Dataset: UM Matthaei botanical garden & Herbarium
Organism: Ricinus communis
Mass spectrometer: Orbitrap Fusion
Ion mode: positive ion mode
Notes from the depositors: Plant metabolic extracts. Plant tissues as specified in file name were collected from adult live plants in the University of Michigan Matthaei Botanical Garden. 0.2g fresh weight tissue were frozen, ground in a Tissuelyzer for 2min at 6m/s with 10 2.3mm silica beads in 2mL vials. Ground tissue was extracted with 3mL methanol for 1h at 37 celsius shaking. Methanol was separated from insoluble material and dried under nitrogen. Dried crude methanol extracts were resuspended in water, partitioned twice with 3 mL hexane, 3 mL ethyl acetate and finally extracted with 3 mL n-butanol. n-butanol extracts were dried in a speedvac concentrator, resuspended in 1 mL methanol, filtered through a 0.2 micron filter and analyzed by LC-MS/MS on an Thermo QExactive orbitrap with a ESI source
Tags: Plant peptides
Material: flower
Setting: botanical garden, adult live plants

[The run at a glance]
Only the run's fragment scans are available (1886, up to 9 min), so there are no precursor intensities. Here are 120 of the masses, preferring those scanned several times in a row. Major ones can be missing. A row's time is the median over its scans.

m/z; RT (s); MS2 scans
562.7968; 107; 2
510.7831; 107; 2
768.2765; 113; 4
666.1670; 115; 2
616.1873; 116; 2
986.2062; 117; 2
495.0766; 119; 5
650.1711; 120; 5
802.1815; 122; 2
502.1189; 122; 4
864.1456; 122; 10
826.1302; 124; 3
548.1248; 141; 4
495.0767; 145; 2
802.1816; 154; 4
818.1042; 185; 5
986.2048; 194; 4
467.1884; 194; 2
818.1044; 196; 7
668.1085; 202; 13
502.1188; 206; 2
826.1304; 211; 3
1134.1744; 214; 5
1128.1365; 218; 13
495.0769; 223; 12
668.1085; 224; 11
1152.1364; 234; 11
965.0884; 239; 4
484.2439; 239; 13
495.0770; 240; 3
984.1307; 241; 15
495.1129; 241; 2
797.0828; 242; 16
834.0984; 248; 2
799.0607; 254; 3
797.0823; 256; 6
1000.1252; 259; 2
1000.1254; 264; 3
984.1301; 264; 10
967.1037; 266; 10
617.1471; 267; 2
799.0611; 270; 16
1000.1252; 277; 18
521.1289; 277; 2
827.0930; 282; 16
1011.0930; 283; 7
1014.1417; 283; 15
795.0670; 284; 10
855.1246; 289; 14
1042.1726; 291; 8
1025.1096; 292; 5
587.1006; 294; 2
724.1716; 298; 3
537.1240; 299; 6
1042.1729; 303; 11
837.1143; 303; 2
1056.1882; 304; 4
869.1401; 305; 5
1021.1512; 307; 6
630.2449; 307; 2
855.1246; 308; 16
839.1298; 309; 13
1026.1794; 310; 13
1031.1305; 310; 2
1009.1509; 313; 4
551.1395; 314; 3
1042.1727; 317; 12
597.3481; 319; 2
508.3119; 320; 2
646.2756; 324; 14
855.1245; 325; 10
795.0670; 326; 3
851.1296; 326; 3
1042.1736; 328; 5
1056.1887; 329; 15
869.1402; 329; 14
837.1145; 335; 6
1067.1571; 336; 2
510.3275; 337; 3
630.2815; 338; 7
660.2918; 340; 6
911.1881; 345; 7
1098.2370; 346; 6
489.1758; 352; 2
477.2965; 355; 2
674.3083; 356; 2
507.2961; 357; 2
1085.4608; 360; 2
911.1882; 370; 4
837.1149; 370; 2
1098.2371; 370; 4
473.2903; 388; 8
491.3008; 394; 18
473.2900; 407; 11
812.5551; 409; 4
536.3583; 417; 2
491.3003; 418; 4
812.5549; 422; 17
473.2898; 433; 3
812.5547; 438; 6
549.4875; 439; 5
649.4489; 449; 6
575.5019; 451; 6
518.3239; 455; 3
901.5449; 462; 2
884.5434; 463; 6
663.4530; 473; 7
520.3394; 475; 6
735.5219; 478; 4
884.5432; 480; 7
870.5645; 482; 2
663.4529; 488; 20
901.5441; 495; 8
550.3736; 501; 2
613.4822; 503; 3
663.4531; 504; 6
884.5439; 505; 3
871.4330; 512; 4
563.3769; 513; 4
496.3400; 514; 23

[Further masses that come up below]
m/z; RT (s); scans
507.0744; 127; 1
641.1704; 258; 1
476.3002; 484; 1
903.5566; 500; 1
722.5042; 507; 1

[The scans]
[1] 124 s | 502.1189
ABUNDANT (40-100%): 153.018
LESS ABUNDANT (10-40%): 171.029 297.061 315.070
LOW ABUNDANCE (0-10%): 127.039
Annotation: C20H20O14, seen as [M+NH4]+. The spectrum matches [3,4,5-trihydroxy-6-(3,4,5-trihydroxybenzoyl)oxyoxan-2-yl]methyl 3,4,5-trihydroxybenzoate, O=C(OCC1OC(OC(=O)c2cc(O)c(O)c(O)c2)C(O)C(O)C1O)c1cc(O)c(O)c(O)c1 (MSI level 2). Stereochemistry is not determined. Belongs to Phenylpropanoids and polyketides / Tannins.
Peak formulas, by exact mass: 153.018 = C7H5O4+ | 171.029 = C7H7O5+ | 297.061 = C13H13O8+ | 315.070 = C13H15O9+

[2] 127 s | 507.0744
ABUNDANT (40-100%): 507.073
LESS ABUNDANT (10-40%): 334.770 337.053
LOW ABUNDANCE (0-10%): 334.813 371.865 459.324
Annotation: Comes out with scan 1, and the two masses fit one molecule, C20H20O14, as [M+NH4]+ there and [M+Na]+ here. From this scan alone: [M+Na]+ of C20H20O14; a weak lead is O=C(OCC1OC(OC(=O)c2cc(O)c(O)c(O)c2)C(O)C(O)C1O)c1cc(O)c(O)c(O)c1 or something close to it. (p = 0.61).
Peak formulas, by exact mass: 337.053 = C13H14NaO9+ | 507.073 = C20H20NaO14+ (precursor)
Ranked candidates for C20H20O14 [M+Na]+: O=C(OCC1OC(OC(=O)c2cc(O)c(O)c(O)c2)C(O)C(O)C1O)c1cc(O)c(O)c(O)c1 (30%) | none of these (70%)

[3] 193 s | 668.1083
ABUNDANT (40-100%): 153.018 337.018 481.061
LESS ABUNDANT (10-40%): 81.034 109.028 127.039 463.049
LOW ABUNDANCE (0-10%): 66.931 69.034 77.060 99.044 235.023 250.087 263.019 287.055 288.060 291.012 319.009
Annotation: Likely formula C27H22O19 ([M+NH4]+, ion C27H26NO19+). (p = 0.95). Likely class: Tannins.
Peak formulas, by exact mass: 81.034 = C5H5O+ | 109.028 = C6H5O2+ | 153.018 = C7H5O4+ | 235.023 = C11H7O6+ | 263.019 = C12H7O7+ | 287.055 = C15H11O6+ | 291.012 = C13H7O8+ | 337.018 = C14H9O10+ | 463.049 = C20H15O13+ | 481.061 = C20H17O14+

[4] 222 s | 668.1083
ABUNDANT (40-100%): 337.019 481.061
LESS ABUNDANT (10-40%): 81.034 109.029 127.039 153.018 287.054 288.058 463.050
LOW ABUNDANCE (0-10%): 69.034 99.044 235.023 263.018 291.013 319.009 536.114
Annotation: Likely formula C27H22O19 ([M+NH4]+, ion C27H26NO19+). (p = 0.95). Likely class: Tannins.
Peak formulas, by exact mass: 69.034 = C4H5O+ | 81.034 = C5H5O+ | 109.029 = C6H5O2+ | 153.018 = C7H5O4+ | 235.023 = C11H7O6+ | 287.054 = C15H11O6+ | 291.013 = C13H7O8+ | 337.019 = C14H9O10+ | 463.050 = C20H15O13+ | 481.061 = C20H17O14+

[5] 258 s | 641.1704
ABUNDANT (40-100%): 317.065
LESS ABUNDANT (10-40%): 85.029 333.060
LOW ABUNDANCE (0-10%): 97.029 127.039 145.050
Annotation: C28H32O17, seen as [M+H]+. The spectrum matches RH-Mpap, c12c(O)cc(OC)cc1oc(-c1ccc(O)c(O)c1)c(OC1OC(CO)C(O)C(O)C1OC1OC(CO)C(O)C(O)C1O)c2=O (MSI level 2). A positional isomer or stereoisomer could give the same spectrum. Belongs to Flavonoids.
Peak formulas, by exact mass: 85.029 = C4H5O2+ | 97.029 = C5H5O2+ | 317.065 = C16H13O7+

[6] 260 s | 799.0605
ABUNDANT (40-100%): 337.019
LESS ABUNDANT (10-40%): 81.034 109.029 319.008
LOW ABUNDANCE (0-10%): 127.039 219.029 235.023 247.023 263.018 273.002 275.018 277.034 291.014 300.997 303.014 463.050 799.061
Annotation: Likely formula C34H22O23 ([M+H]+, ion C34H23O23+). (p = 0.86). Likely class: Tannins.
Peak formulas, by exact mass: 81.034 = C5H5O+ | 109.029 = C6H5O2+ | 219.029 = C11H7O5+ | 235.023 = C11H7O6+ | 275.018 = C13H7O7+ | 277.034 = C13H9O7+ | 337.019 = C14H9O10+ | 463.050 = C20H15O13+ | 799.061 = C34H23O23+ (precursor)

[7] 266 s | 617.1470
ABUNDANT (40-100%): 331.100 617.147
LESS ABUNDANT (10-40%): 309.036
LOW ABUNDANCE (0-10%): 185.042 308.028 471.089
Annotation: [M+Na]+ of C27H30O15; probably kaempferol-3-O-rutinoside, CC1OC(OCC2OC(Oc3c(-c4ccc(O)cc4)oc4cc(O)cc(O)c4c3=O)C(O)C(O)C2O)C(O)C(O)C1O or a near isomer. (p = 0.83). Likely class: Flavonoids.
Peak formulas, by exact mass: 185.042 = C6H10NaO5+ | 309.036 = C15H10NaO6+ | 331.100 = C12H20NaO9+ | 471.089 = C21H20NaO11+ | 617.147 = C27H30NaO15+ (precursor)

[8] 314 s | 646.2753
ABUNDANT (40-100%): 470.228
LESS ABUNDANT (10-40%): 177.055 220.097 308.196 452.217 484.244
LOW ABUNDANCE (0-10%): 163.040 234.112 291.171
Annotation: Likely formula C35H39N3O9 ([M+H]+, ion C35H40N3O9+). (p = 1.00). Likely class: Cinnamic acids and derivatives.
Peak formulas, by exact mass: 177.055 = C10H9O3+ | 220.097 = C12H14NO3+ | 234.112 = C13H16NO3+ | 291.171 = C16H23N2O3+ | 308.196 = C16H26N3O3+ | 452.217 = C25H30N3O5+ | 470.228 = C25H32N3O6+ | 484.244 = C26H34N3O6+
Ranked candidates for C35H39N3O9 [M+H]+: COc1cc(C=CC(=O)NCCCN(CCCCNC(=O)C=Cc2ccc(O)c(O)c2)C(=O)C=Cc2ccc(O)c(O)c2)ccc1O (27%) | COc1cc(C=CC(=O)NCCCCN(CCCNC(=O)C=Cc2ccc(O)c(O)c2)C(=O)C=Cc2ccc(O)c(O)c2)ccc1O (in silico) (9%) | none of these (64%)

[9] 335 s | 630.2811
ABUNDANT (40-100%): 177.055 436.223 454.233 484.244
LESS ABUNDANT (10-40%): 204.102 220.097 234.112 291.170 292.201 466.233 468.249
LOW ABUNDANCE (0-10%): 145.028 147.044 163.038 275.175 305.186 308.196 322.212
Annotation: [M+H]+ of C35H39N3O8; a weak lead is COc1cc(C=CC(=O)NCCCN(CCCCNC(=O)C=Cc2ccc(O)cc2)C(=O)C=Cc2ccc(O)c(O)c2)ccc1O or something close to it. (p = 0.53).
Peak formulas, by exact mass: 147.044 = C9H7O2+ | 177.055 = C10H9O3+ | 204.102 = C12H14NO2+ | 220.097 = C12H14NO3+ | 234.112 = C13H16NO3+ | 275.175 = C16H23N2O2+ | 291.170 = C16H23N2O3+ | 292.201 = C16H26N3O2+ | 308.196 = C16H26N3O3+ | 322.212 = C17H28N3O3+ | 436.223 = C25H30N3O4+ | 454.233 = C25H32N3O5+ | 466.233 = C26H32N3O5+ | 468.249 = C26H34N3O5+ | 484.244 = C26H34N3O6+

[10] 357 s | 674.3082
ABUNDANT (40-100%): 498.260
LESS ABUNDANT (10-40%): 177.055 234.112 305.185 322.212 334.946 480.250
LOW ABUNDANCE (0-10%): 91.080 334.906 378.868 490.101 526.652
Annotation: Tentatively N(1),N(5),N(10)-triferuloyl spermidine, COc1cc(C=CC(=O)NCCCCN(CCCNC(=O)C=Cc2ccc(O)c(OC)c2)C(=O)C=Cc2ccc(O)c(OC)c2)ccc1O (C37H43N3O9, [M+H]+). (p = 0.52). Likely class: Cinnamic acids and derivatives.
Peak formulas, by exact mass: 177.055 = C10H9O3+ | 234.112 = C13H16NO3+ | 305.185 = C17H25N2O3+ | 322.212 = C17H28N3O3+ | 480.250 = C27H34N3O5+ | 498.260 = C27H36N3O6+
Ranked candidates for C37H43N3O9 [M+H]+: N(1),N(5),N(10)-triferuloyl spermidine, COc1cc(C=CC(=O)NCCCCN(CCCNC(=O)C=Cc2ccc(O)c(OC)c2)C(=O)C=Cc2ccc(O)c(OC)c2)ccc1O (52%) | COc1cc(C=CC(=O)C(CCCNCCCN)N(C(=O)C=Cc2ccc(O)c(OC)c2)C(=O)C=Cc2ccc(O)c(OC)c2)ccc1O (4%) | none of these (44%)

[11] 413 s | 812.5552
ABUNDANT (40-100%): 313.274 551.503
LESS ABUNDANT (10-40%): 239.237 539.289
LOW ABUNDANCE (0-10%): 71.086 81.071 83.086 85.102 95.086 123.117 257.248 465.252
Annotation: Fragments are those of a sulfoquinovosyldiacylglycerol. Mass fits SQDG 16:0_16:0, C41H78O12S, as [M+NH4]+.
Peak formulas, by exact mass: 71.086 = C5H11+ | 83.086 = C6H11+ | 95.086 = C7H11+ | 239.237 = C16H31O+ | 313.274 = C19H37O3+ | 539.289 = C25H47O10S+ | 551.503 = C35H67O4+

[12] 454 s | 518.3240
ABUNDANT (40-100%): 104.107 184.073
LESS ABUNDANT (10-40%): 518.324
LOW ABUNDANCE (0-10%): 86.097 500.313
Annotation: LPC 18:3, C26H48NO7P, [M+H]+; lysophosphatidylcholine by its class-specific fragments.
Peak formulas, by exact mass: 86.097 = C5H12N+ | 104.107 = C5H14NO+ | 184.073 = C5H15NO4P+ | 500.313 = C26H47NO6P+ loss of H2O | 518.324 = C26H49NO7P+ (precursor)

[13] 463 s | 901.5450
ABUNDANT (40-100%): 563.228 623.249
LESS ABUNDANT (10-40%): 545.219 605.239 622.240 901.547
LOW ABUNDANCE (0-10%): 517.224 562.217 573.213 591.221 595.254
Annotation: [M+H]+ of C55H72N4O7; a weak lead is C=CC1=C(C)C2=NC1=CC1=NC(=C(CC)C1=CO)C=c1[nH]c3c(c1C)C(=O)C(O)(C(=O)OC)C=3C1=NC(=C2)C(C)C1CCC(=O)OCC=C(C)CCCC(C)CCCC(C)CCCC(C)C or something close to it. (p = 0.51).
Peak formulas, by exact mass: 545.219 = C33H29N4O4+ | 563.228 = C33H31N4O5+ | 573.213 = C34H29N4O5+ | 591.221 = C34H31N4O6+ | 605.239 = C35H33N4O6+ | 622.240 = C35H34N4O7+• | 623.249 = C35H35N4O7+ | 901.547 = C55H73N4O7+ (precursor)

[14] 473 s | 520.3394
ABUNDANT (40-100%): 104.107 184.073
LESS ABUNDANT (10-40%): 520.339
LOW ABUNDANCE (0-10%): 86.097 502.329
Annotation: LPC 18:2, C26H50NO7P, [M+H]+; lysophosphatidylcholine by its class-specific fragments.
Peak formulas, by exact mass: 86.097 = C5H12N+ | 104.107 = C5H14NO+ | 184.073 = C5H15NO4P+ | 502.329 = C26H49NO6P+ loss of H2O | 520.339 = C26H51NO7P+ (precursor)

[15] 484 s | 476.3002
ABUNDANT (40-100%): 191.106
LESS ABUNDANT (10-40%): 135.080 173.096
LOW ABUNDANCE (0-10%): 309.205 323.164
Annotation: [M+NH4]+ of C27H38O6, probably CCCCOCCOCC(O)COc1ccc(C(C)(C)c2ccc(OCC3CO3)cc2)cc1. (p = 0.78). Likely class: Benzene and substituted derivatives.
Peak formulas, by exact mass: 135.080 = C9H11O+ | 173.096 = C12H13O+ | 191.106 = C12H15O2+ | 309.205 = C18H29O4+
Ranked candidates for C27H38O6 [M+NH4]+: CCCCOCCOCC(O)COc1ccc(C(C)(C)c2ccc(OCC3CO3)cc2)cc1 (78%) | none of these (22%)

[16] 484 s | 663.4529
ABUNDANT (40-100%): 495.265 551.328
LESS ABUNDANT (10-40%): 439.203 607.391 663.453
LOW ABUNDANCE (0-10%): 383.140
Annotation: C42H63O4P, seen as [M+H]+. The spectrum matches Tris(2,4-di-tert-butylphenyl)phosphate, CC(C)(C)c1ccc(OP(=O)(Oc2ccc(C(C)(C)C)cc2C(C)(C)C)Oc2ccc(C(C)(C)C)cc2C(C)(C)C)c(C(C)(C)C)c1 (MSI level 2).
Peak formulas, by exact mass: 383.140 = C22H24O4P+ | 439.203 = C26H32O4P+ | 495.265 = C30H40O4P+ | 551.328 = C34H48O4P+ | 607.391 = C38H56O4P+ loss of C4H8 | 663.453 = C42H64O4P+ (precursor)

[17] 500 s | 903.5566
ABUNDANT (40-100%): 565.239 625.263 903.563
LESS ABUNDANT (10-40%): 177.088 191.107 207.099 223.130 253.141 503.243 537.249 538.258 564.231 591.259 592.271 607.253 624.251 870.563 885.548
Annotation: [M+H]+ of C55H74N4O7; a weak lead is C=Cc1c(C)c2cc3nc(c4c5nc(cc6[nH]c(cc1[nH]2)c(C)c6CC)C(C)=C5C(=O)OC4(O)C(=O)OC)C(CCC(=O)OCC=C(C)CCCC(C)CCCC(C)CCCC(C)C)C3C or something close to it. (p = 0.58).
Peak formulas, by exact mass: 191.107 = C12H15O2+ | 223.130 = C8H19N2O5+ | 253.141 = C12H19N3O3+• | 537.249 = C32H33N4O4+ | 538.258 = C34H36NO5+ | 591.259 = C35H35N4O5+ | 592.271 = C37H38NO6+ | 607.253 = C35H35N4O6+ | 625.263 = C35H37N4O7+ | 885.548 = C55H73N4O6+ loss of H2O | 903.563 = C55H75N4O7+ (precursor)

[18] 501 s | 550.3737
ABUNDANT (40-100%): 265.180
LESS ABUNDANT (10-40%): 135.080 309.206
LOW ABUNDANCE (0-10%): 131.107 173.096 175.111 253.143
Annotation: Tentatively CCCCOCCOCC(O)COc1ccc(C(C)(C)c2ccc(OCC(O)COCCCC)cc2)cc1 (C31H48O7, [M+NH4]+). (p = 0.65).
Peak formulas, by exact mass: 131.107 = C7H15O2+ | 135.080 = C9H11O+ | 173.096 = C12H13O+ | 253.143 = C14H21O4+ | 265.180 = C16H25O3+ | 309.206 = C18H29O4+
Ranked candidates for C31H48O7 [M+NH4]+: CCCCOCCOCC(O)COc1ccc(C(C)(C)c2ccc(OCC(O)COCCCC)cc2)cc1 (65%) | CC(C)COCCOCC(O)COc1ccc(C(C)(C)c2ccc(OCC(O)COCC(C)C)cc2)cc1 (in silico) (3%) | none of these (32%)

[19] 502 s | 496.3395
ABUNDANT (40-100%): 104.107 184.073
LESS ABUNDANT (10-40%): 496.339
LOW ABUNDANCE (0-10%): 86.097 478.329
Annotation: Level 3: LPC 16:0 | C24H50NO7P | [M+H]+.
Peak formulas, by exact mass: 86.097 = C5H12N+ | 104.107 = C5H14NO+ | 184.073 = C5H15NO4P+ | 478.329 = C24H49NO6P+ loss of H2O | 496.339 = C24H51NO7P+ (precursor)

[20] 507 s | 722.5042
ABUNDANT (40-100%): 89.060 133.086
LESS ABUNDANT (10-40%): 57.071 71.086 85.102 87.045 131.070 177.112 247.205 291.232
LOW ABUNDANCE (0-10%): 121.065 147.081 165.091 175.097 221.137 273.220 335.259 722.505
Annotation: [M+NH4]+ of C37H68O12; a weak lead is CCCCCCCCCc1ccc(OCCOCCOCCOCCOCCOCCOCCOCCOCCOCCOCCO)cc1 or something close to it. (p = 0.53). Likely class: Phenol ethers.
Peak formulas, by exact mass: 57.071 = C4H9+ | 71.086 = C5H11+ | 85.102 = C6H13+ | 87.045 = C4H7O2+ | 89.060 = C4H9O2+ | 121.065 = C8H9O+ | 131.070 = C6H11O3+ | 133.086 = C6H13O3+ | 147.081 = C10H11O+ | 165.091 = C10H13O2+ | 175.097 = C8H15O4+ | 177.112 = C8H17O4+ | 221.137 = C10H21O5+ | 247.205 = C17H27O+ | 273.220 = C19H29O+ | 291.232 = C19H31O2+ | 335.259 = C21H35O3+ | 722.505 = C37H72NO12+ (precursor)
Ranked candidates for C37H68O12 [M+NH4]+: CCCCCCCCCc1ccc(OCCOCCOCCOCCOCCOCCOCCOCCOCCOCCOCCO)cc1 (37%) | CCCCCCC(C)(C)c1ccc(OCCOCCOCCOCCOCCOCCOCCOCCOCCOCCOCCO)cc1 (11%) | CCC(C)CCC(CC)c1ccc(OCCOCCOCCOCCOCCOCCOCCOCCOCCOCCOCCO)cc1 (6%) | none of these (46%)

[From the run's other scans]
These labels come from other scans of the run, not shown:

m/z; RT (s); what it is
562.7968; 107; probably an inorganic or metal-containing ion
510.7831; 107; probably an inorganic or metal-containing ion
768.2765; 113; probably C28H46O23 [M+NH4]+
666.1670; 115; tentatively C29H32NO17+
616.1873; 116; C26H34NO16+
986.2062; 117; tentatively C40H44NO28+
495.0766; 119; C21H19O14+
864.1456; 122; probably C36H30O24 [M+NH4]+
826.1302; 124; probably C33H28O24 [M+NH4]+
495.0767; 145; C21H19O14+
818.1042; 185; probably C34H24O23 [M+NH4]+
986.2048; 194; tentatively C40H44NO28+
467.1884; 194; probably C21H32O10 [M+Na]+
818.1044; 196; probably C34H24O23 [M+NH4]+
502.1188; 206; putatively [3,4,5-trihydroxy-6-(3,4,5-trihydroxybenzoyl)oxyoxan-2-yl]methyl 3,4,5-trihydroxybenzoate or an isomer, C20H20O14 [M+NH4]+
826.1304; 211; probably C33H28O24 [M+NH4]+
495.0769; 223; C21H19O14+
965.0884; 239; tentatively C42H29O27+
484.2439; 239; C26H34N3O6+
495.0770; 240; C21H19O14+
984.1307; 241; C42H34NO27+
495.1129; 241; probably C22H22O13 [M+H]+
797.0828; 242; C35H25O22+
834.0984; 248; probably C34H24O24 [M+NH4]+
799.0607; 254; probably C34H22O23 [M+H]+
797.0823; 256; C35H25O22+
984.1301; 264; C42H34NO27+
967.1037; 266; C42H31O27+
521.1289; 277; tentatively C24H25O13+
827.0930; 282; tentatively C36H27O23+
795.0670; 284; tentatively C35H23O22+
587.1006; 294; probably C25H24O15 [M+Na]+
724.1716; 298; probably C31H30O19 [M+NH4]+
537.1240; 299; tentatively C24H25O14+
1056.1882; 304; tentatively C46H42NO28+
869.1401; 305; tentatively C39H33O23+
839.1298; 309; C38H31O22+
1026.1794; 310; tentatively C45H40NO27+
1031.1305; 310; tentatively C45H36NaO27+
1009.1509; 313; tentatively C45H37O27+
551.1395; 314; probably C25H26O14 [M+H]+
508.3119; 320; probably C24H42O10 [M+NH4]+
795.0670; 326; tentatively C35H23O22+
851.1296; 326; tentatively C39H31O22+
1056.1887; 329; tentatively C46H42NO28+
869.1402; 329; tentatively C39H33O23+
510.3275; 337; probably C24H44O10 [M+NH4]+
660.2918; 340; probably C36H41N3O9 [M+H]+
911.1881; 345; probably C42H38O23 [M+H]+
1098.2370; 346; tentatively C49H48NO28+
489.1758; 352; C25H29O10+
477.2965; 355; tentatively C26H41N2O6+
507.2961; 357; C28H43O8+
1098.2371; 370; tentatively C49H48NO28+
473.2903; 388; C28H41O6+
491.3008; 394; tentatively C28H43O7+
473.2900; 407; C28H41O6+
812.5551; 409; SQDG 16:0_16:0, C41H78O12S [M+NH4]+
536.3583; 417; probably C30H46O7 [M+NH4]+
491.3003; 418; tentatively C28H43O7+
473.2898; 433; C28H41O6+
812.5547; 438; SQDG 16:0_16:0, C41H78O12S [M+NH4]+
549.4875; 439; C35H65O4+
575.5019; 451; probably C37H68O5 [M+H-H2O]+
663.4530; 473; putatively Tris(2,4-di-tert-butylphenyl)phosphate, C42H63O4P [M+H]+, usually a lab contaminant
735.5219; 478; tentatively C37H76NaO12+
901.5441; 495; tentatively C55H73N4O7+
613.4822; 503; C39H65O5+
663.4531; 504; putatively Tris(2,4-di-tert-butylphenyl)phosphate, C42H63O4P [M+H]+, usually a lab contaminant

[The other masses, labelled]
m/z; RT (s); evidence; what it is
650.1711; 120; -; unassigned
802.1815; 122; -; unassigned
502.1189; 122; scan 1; putatively [3,4,5-trihydroxy-6-(3,4,5-trihydroxybenzoyl)oxyoxan-2-yl]methyl 3,4,5-trihydroxybenzoate or an isomer, C20H20O14 [M+NH4]+
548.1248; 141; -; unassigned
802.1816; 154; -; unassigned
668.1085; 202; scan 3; probably C27H22O19 [M+NH4]+
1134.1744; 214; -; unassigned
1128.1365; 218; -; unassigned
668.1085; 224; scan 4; probably C27H22O19 [M+NH4]+
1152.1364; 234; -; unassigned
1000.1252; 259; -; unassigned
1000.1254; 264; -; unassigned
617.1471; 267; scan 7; likely kaempferol-3-O-rutinoside or an isomer, C27H30O15 [M+Na]+
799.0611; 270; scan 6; probably C34H22O23 [M+H]+
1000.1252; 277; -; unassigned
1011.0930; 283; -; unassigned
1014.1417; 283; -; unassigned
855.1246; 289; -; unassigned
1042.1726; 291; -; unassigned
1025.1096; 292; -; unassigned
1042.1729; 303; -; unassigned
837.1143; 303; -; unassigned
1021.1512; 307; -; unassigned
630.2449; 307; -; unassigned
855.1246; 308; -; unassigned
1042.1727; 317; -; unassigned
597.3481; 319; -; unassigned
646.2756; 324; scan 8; probably C35H39N3O9 [M+H]+
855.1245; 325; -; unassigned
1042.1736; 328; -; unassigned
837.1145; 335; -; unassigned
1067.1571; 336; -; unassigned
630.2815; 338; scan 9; tentatively COc1cc(C=CC(=O)NCCCN(CCCCNC(=O)C=Cc2ccc(O)cc2)C(=O)C=Cc2ccc(O)c(O)c2)ccc1O or an isomer, C35H39N3O8 [M+H]+
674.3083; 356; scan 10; tentatively N(1),N(5),N(10)-triferuloyl spermidine, C37H43N3O9 [M+H]+
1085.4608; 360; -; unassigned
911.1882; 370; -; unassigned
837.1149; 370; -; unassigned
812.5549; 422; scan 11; SQDG 16:0_16:0, C41H78O12S [M+NH4]+
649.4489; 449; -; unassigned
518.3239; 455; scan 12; LPC 18:3, C26H48NO7P [M+H]+
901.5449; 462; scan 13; tentatively C=CC1=C(C)C2=NC1=CC1=NC(=C(CC)C1=CO)C=c1[nH]c3c(c1C)C(=O)C(O)(C(=O)OC)C=3C1=NC(=C2)C(C)C1CCC(=O)OCC=C(C)CCCC(C)CCCC(C)CCCC(C)C or an isomer, C55H72N4O7 [M+H]+
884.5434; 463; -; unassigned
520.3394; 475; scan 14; LPC 18:2, C26H50NO7P [M+H]+
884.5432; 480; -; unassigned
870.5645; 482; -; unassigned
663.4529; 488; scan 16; putatively Tris(2,4-di-tert-butylphenyl)phosphate, C42H63O4P [M+H]+, usually a lab contaminant
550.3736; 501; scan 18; tentatively CCCCOCCOCC(O)COc1ccc(C(C)(C)c2ccc(OCC(O)COCCCC)cc2)cc1, C31H48O7 [M+NH4]+, usually a lab contaminant
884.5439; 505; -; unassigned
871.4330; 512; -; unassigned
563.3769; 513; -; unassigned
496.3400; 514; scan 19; LPC 16:0, C24H50NO7P [M+H]+
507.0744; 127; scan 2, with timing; tentatively O=C(OCC1OC(OC(=O)c2cc(O)c(O)c(O)c2)C(O)C(O)C1O)c1cc(O)c(O)c(O)c1 or an isomer, C20H20O14 [M+Na]+, though it may just be [M+Na]+ of the molecule that gives 502.1189 (C20H20O14)
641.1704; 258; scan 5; putatively RH-Mpap or an isomer, C28H32O17 [M+H]+
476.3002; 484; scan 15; likely CCCCOCCOCC(O)COc1ccc(C(C)(C)c2ccc(OCC3CO3)cc2)cc1, C27H38O6 [M+NH4]+, usually a lab contaminant
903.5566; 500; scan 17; tentatively C=Cc1c(C)c2cc3nc(c4c5nc(cc6[nH]c(cc1[nH]2)c(C)c6CC)C(C)=C5C(=O)OC4(O)C(=O)OC)C(CCC(=O)OCC=C(C)CCCC(C)CCCC(C)CCCC(C)C)C3C or an isomer, C55H74N4O7 [M+H]+
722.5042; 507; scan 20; tentatively CCCCCCCCCc1ccc(OCCOCCOCCOCCOCCOCCOCCOCCOCCOCCOCCO)cc1 or an isomer, C37H68O12 [M+NH4]+, usually a lab contaminant

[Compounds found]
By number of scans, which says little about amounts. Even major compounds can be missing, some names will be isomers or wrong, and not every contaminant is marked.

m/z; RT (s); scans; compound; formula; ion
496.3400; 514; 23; LPC 16:0; C24H50NO7P; [M+H]+
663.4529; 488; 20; putatively Tris(2,4-di-tert-butylphenyl)phosphate, usually a lab contaminant; C42H63O4P; [M+H]+
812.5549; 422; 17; SQDG 16:0_16:0; C41H78O12S; [M+NH4]+
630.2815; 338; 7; tentatively COc1cc(C=CC(=O)NCCCN(CCCCNC(=O)C=Cc2ccc(O)cc2)C(=O)C=Cc2ccc(O)c(O)c2)ccc1O or an isomer; C35H39N3O8; [M+H]+
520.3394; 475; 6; LPC 18:2; C26H50NO7P; [M+H]+
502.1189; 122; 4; putatively [3,4,5-trihydroxy-6-(3,4,5-trihydroxybenzoyl)oxyoxan-2-yl]methyl 3,4,5-trihydroxybenzoate or an isomer; C20H20O14; [M+NH4]+
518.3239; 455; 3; LPC 18:3; C26H48NO7P; [M+H]+
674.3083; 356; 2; tentatively N(1),N(5),N(10)-triferuloyl spermidine; C37H43N3O9; [M+H]+
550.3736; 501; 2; tentatively CCCCOCCOCC(O)COc1ccc(C(C)(C)c2ccc(OCC(O)COCCCC)cc2)cc1, usually a lab contaminant; C31H48O7; [M+NH4]+
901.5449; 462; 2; tentatively C=CC1=C(C)C2=NC1=CC1=NC(=C(CC)C1=CO)C=c1[nH]c3c(c1C)C(=O)C(O)(C(=O)OC)C=3C1=NC(=C2)C(C)C1CCC(=O)OCC=C(C)CCCC(C)CCCC(C)CCCC(C)C or an isomer; C55H72N4O7; [M+H]+
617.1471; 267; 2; likely kaempferol-3-O-rutinoside or an isomer; C27H30O15; [M+Na]+
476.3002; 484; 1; likely CCCCOCCOCC(O)COc1ccc(C(C)(C)c2ccc(OCC3CO3)cc2)cc1, usually a lab contaminant; C27H38O6; [M+NH4]+
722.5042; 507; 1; tentatively CCCCCCCCCc1ccc(OCCOCCOCCOCCOCCOCCOCCOCCOCCOCCOCCO)cc1 or an isomer, usually a lab contaminant; C37H68O12; [M+NH4]+
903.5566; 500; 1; tentatively C=Cc1c(C)c2cc3nc(c4c5nc(cc6[nH]c(cc1[nH]2)c(C)c6CC)C(C)=C5C(=O)OC4(O)C(=O)OC)C(CCC(=O)OCC=C(C)CCCC(C)CCCC(C)CCCC(C)C)C3C or an isomer; C55H74N4O7; [M+H]+
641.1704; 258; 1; putatively RH-Mpap or an isomer; C28H32O17; [M+H]+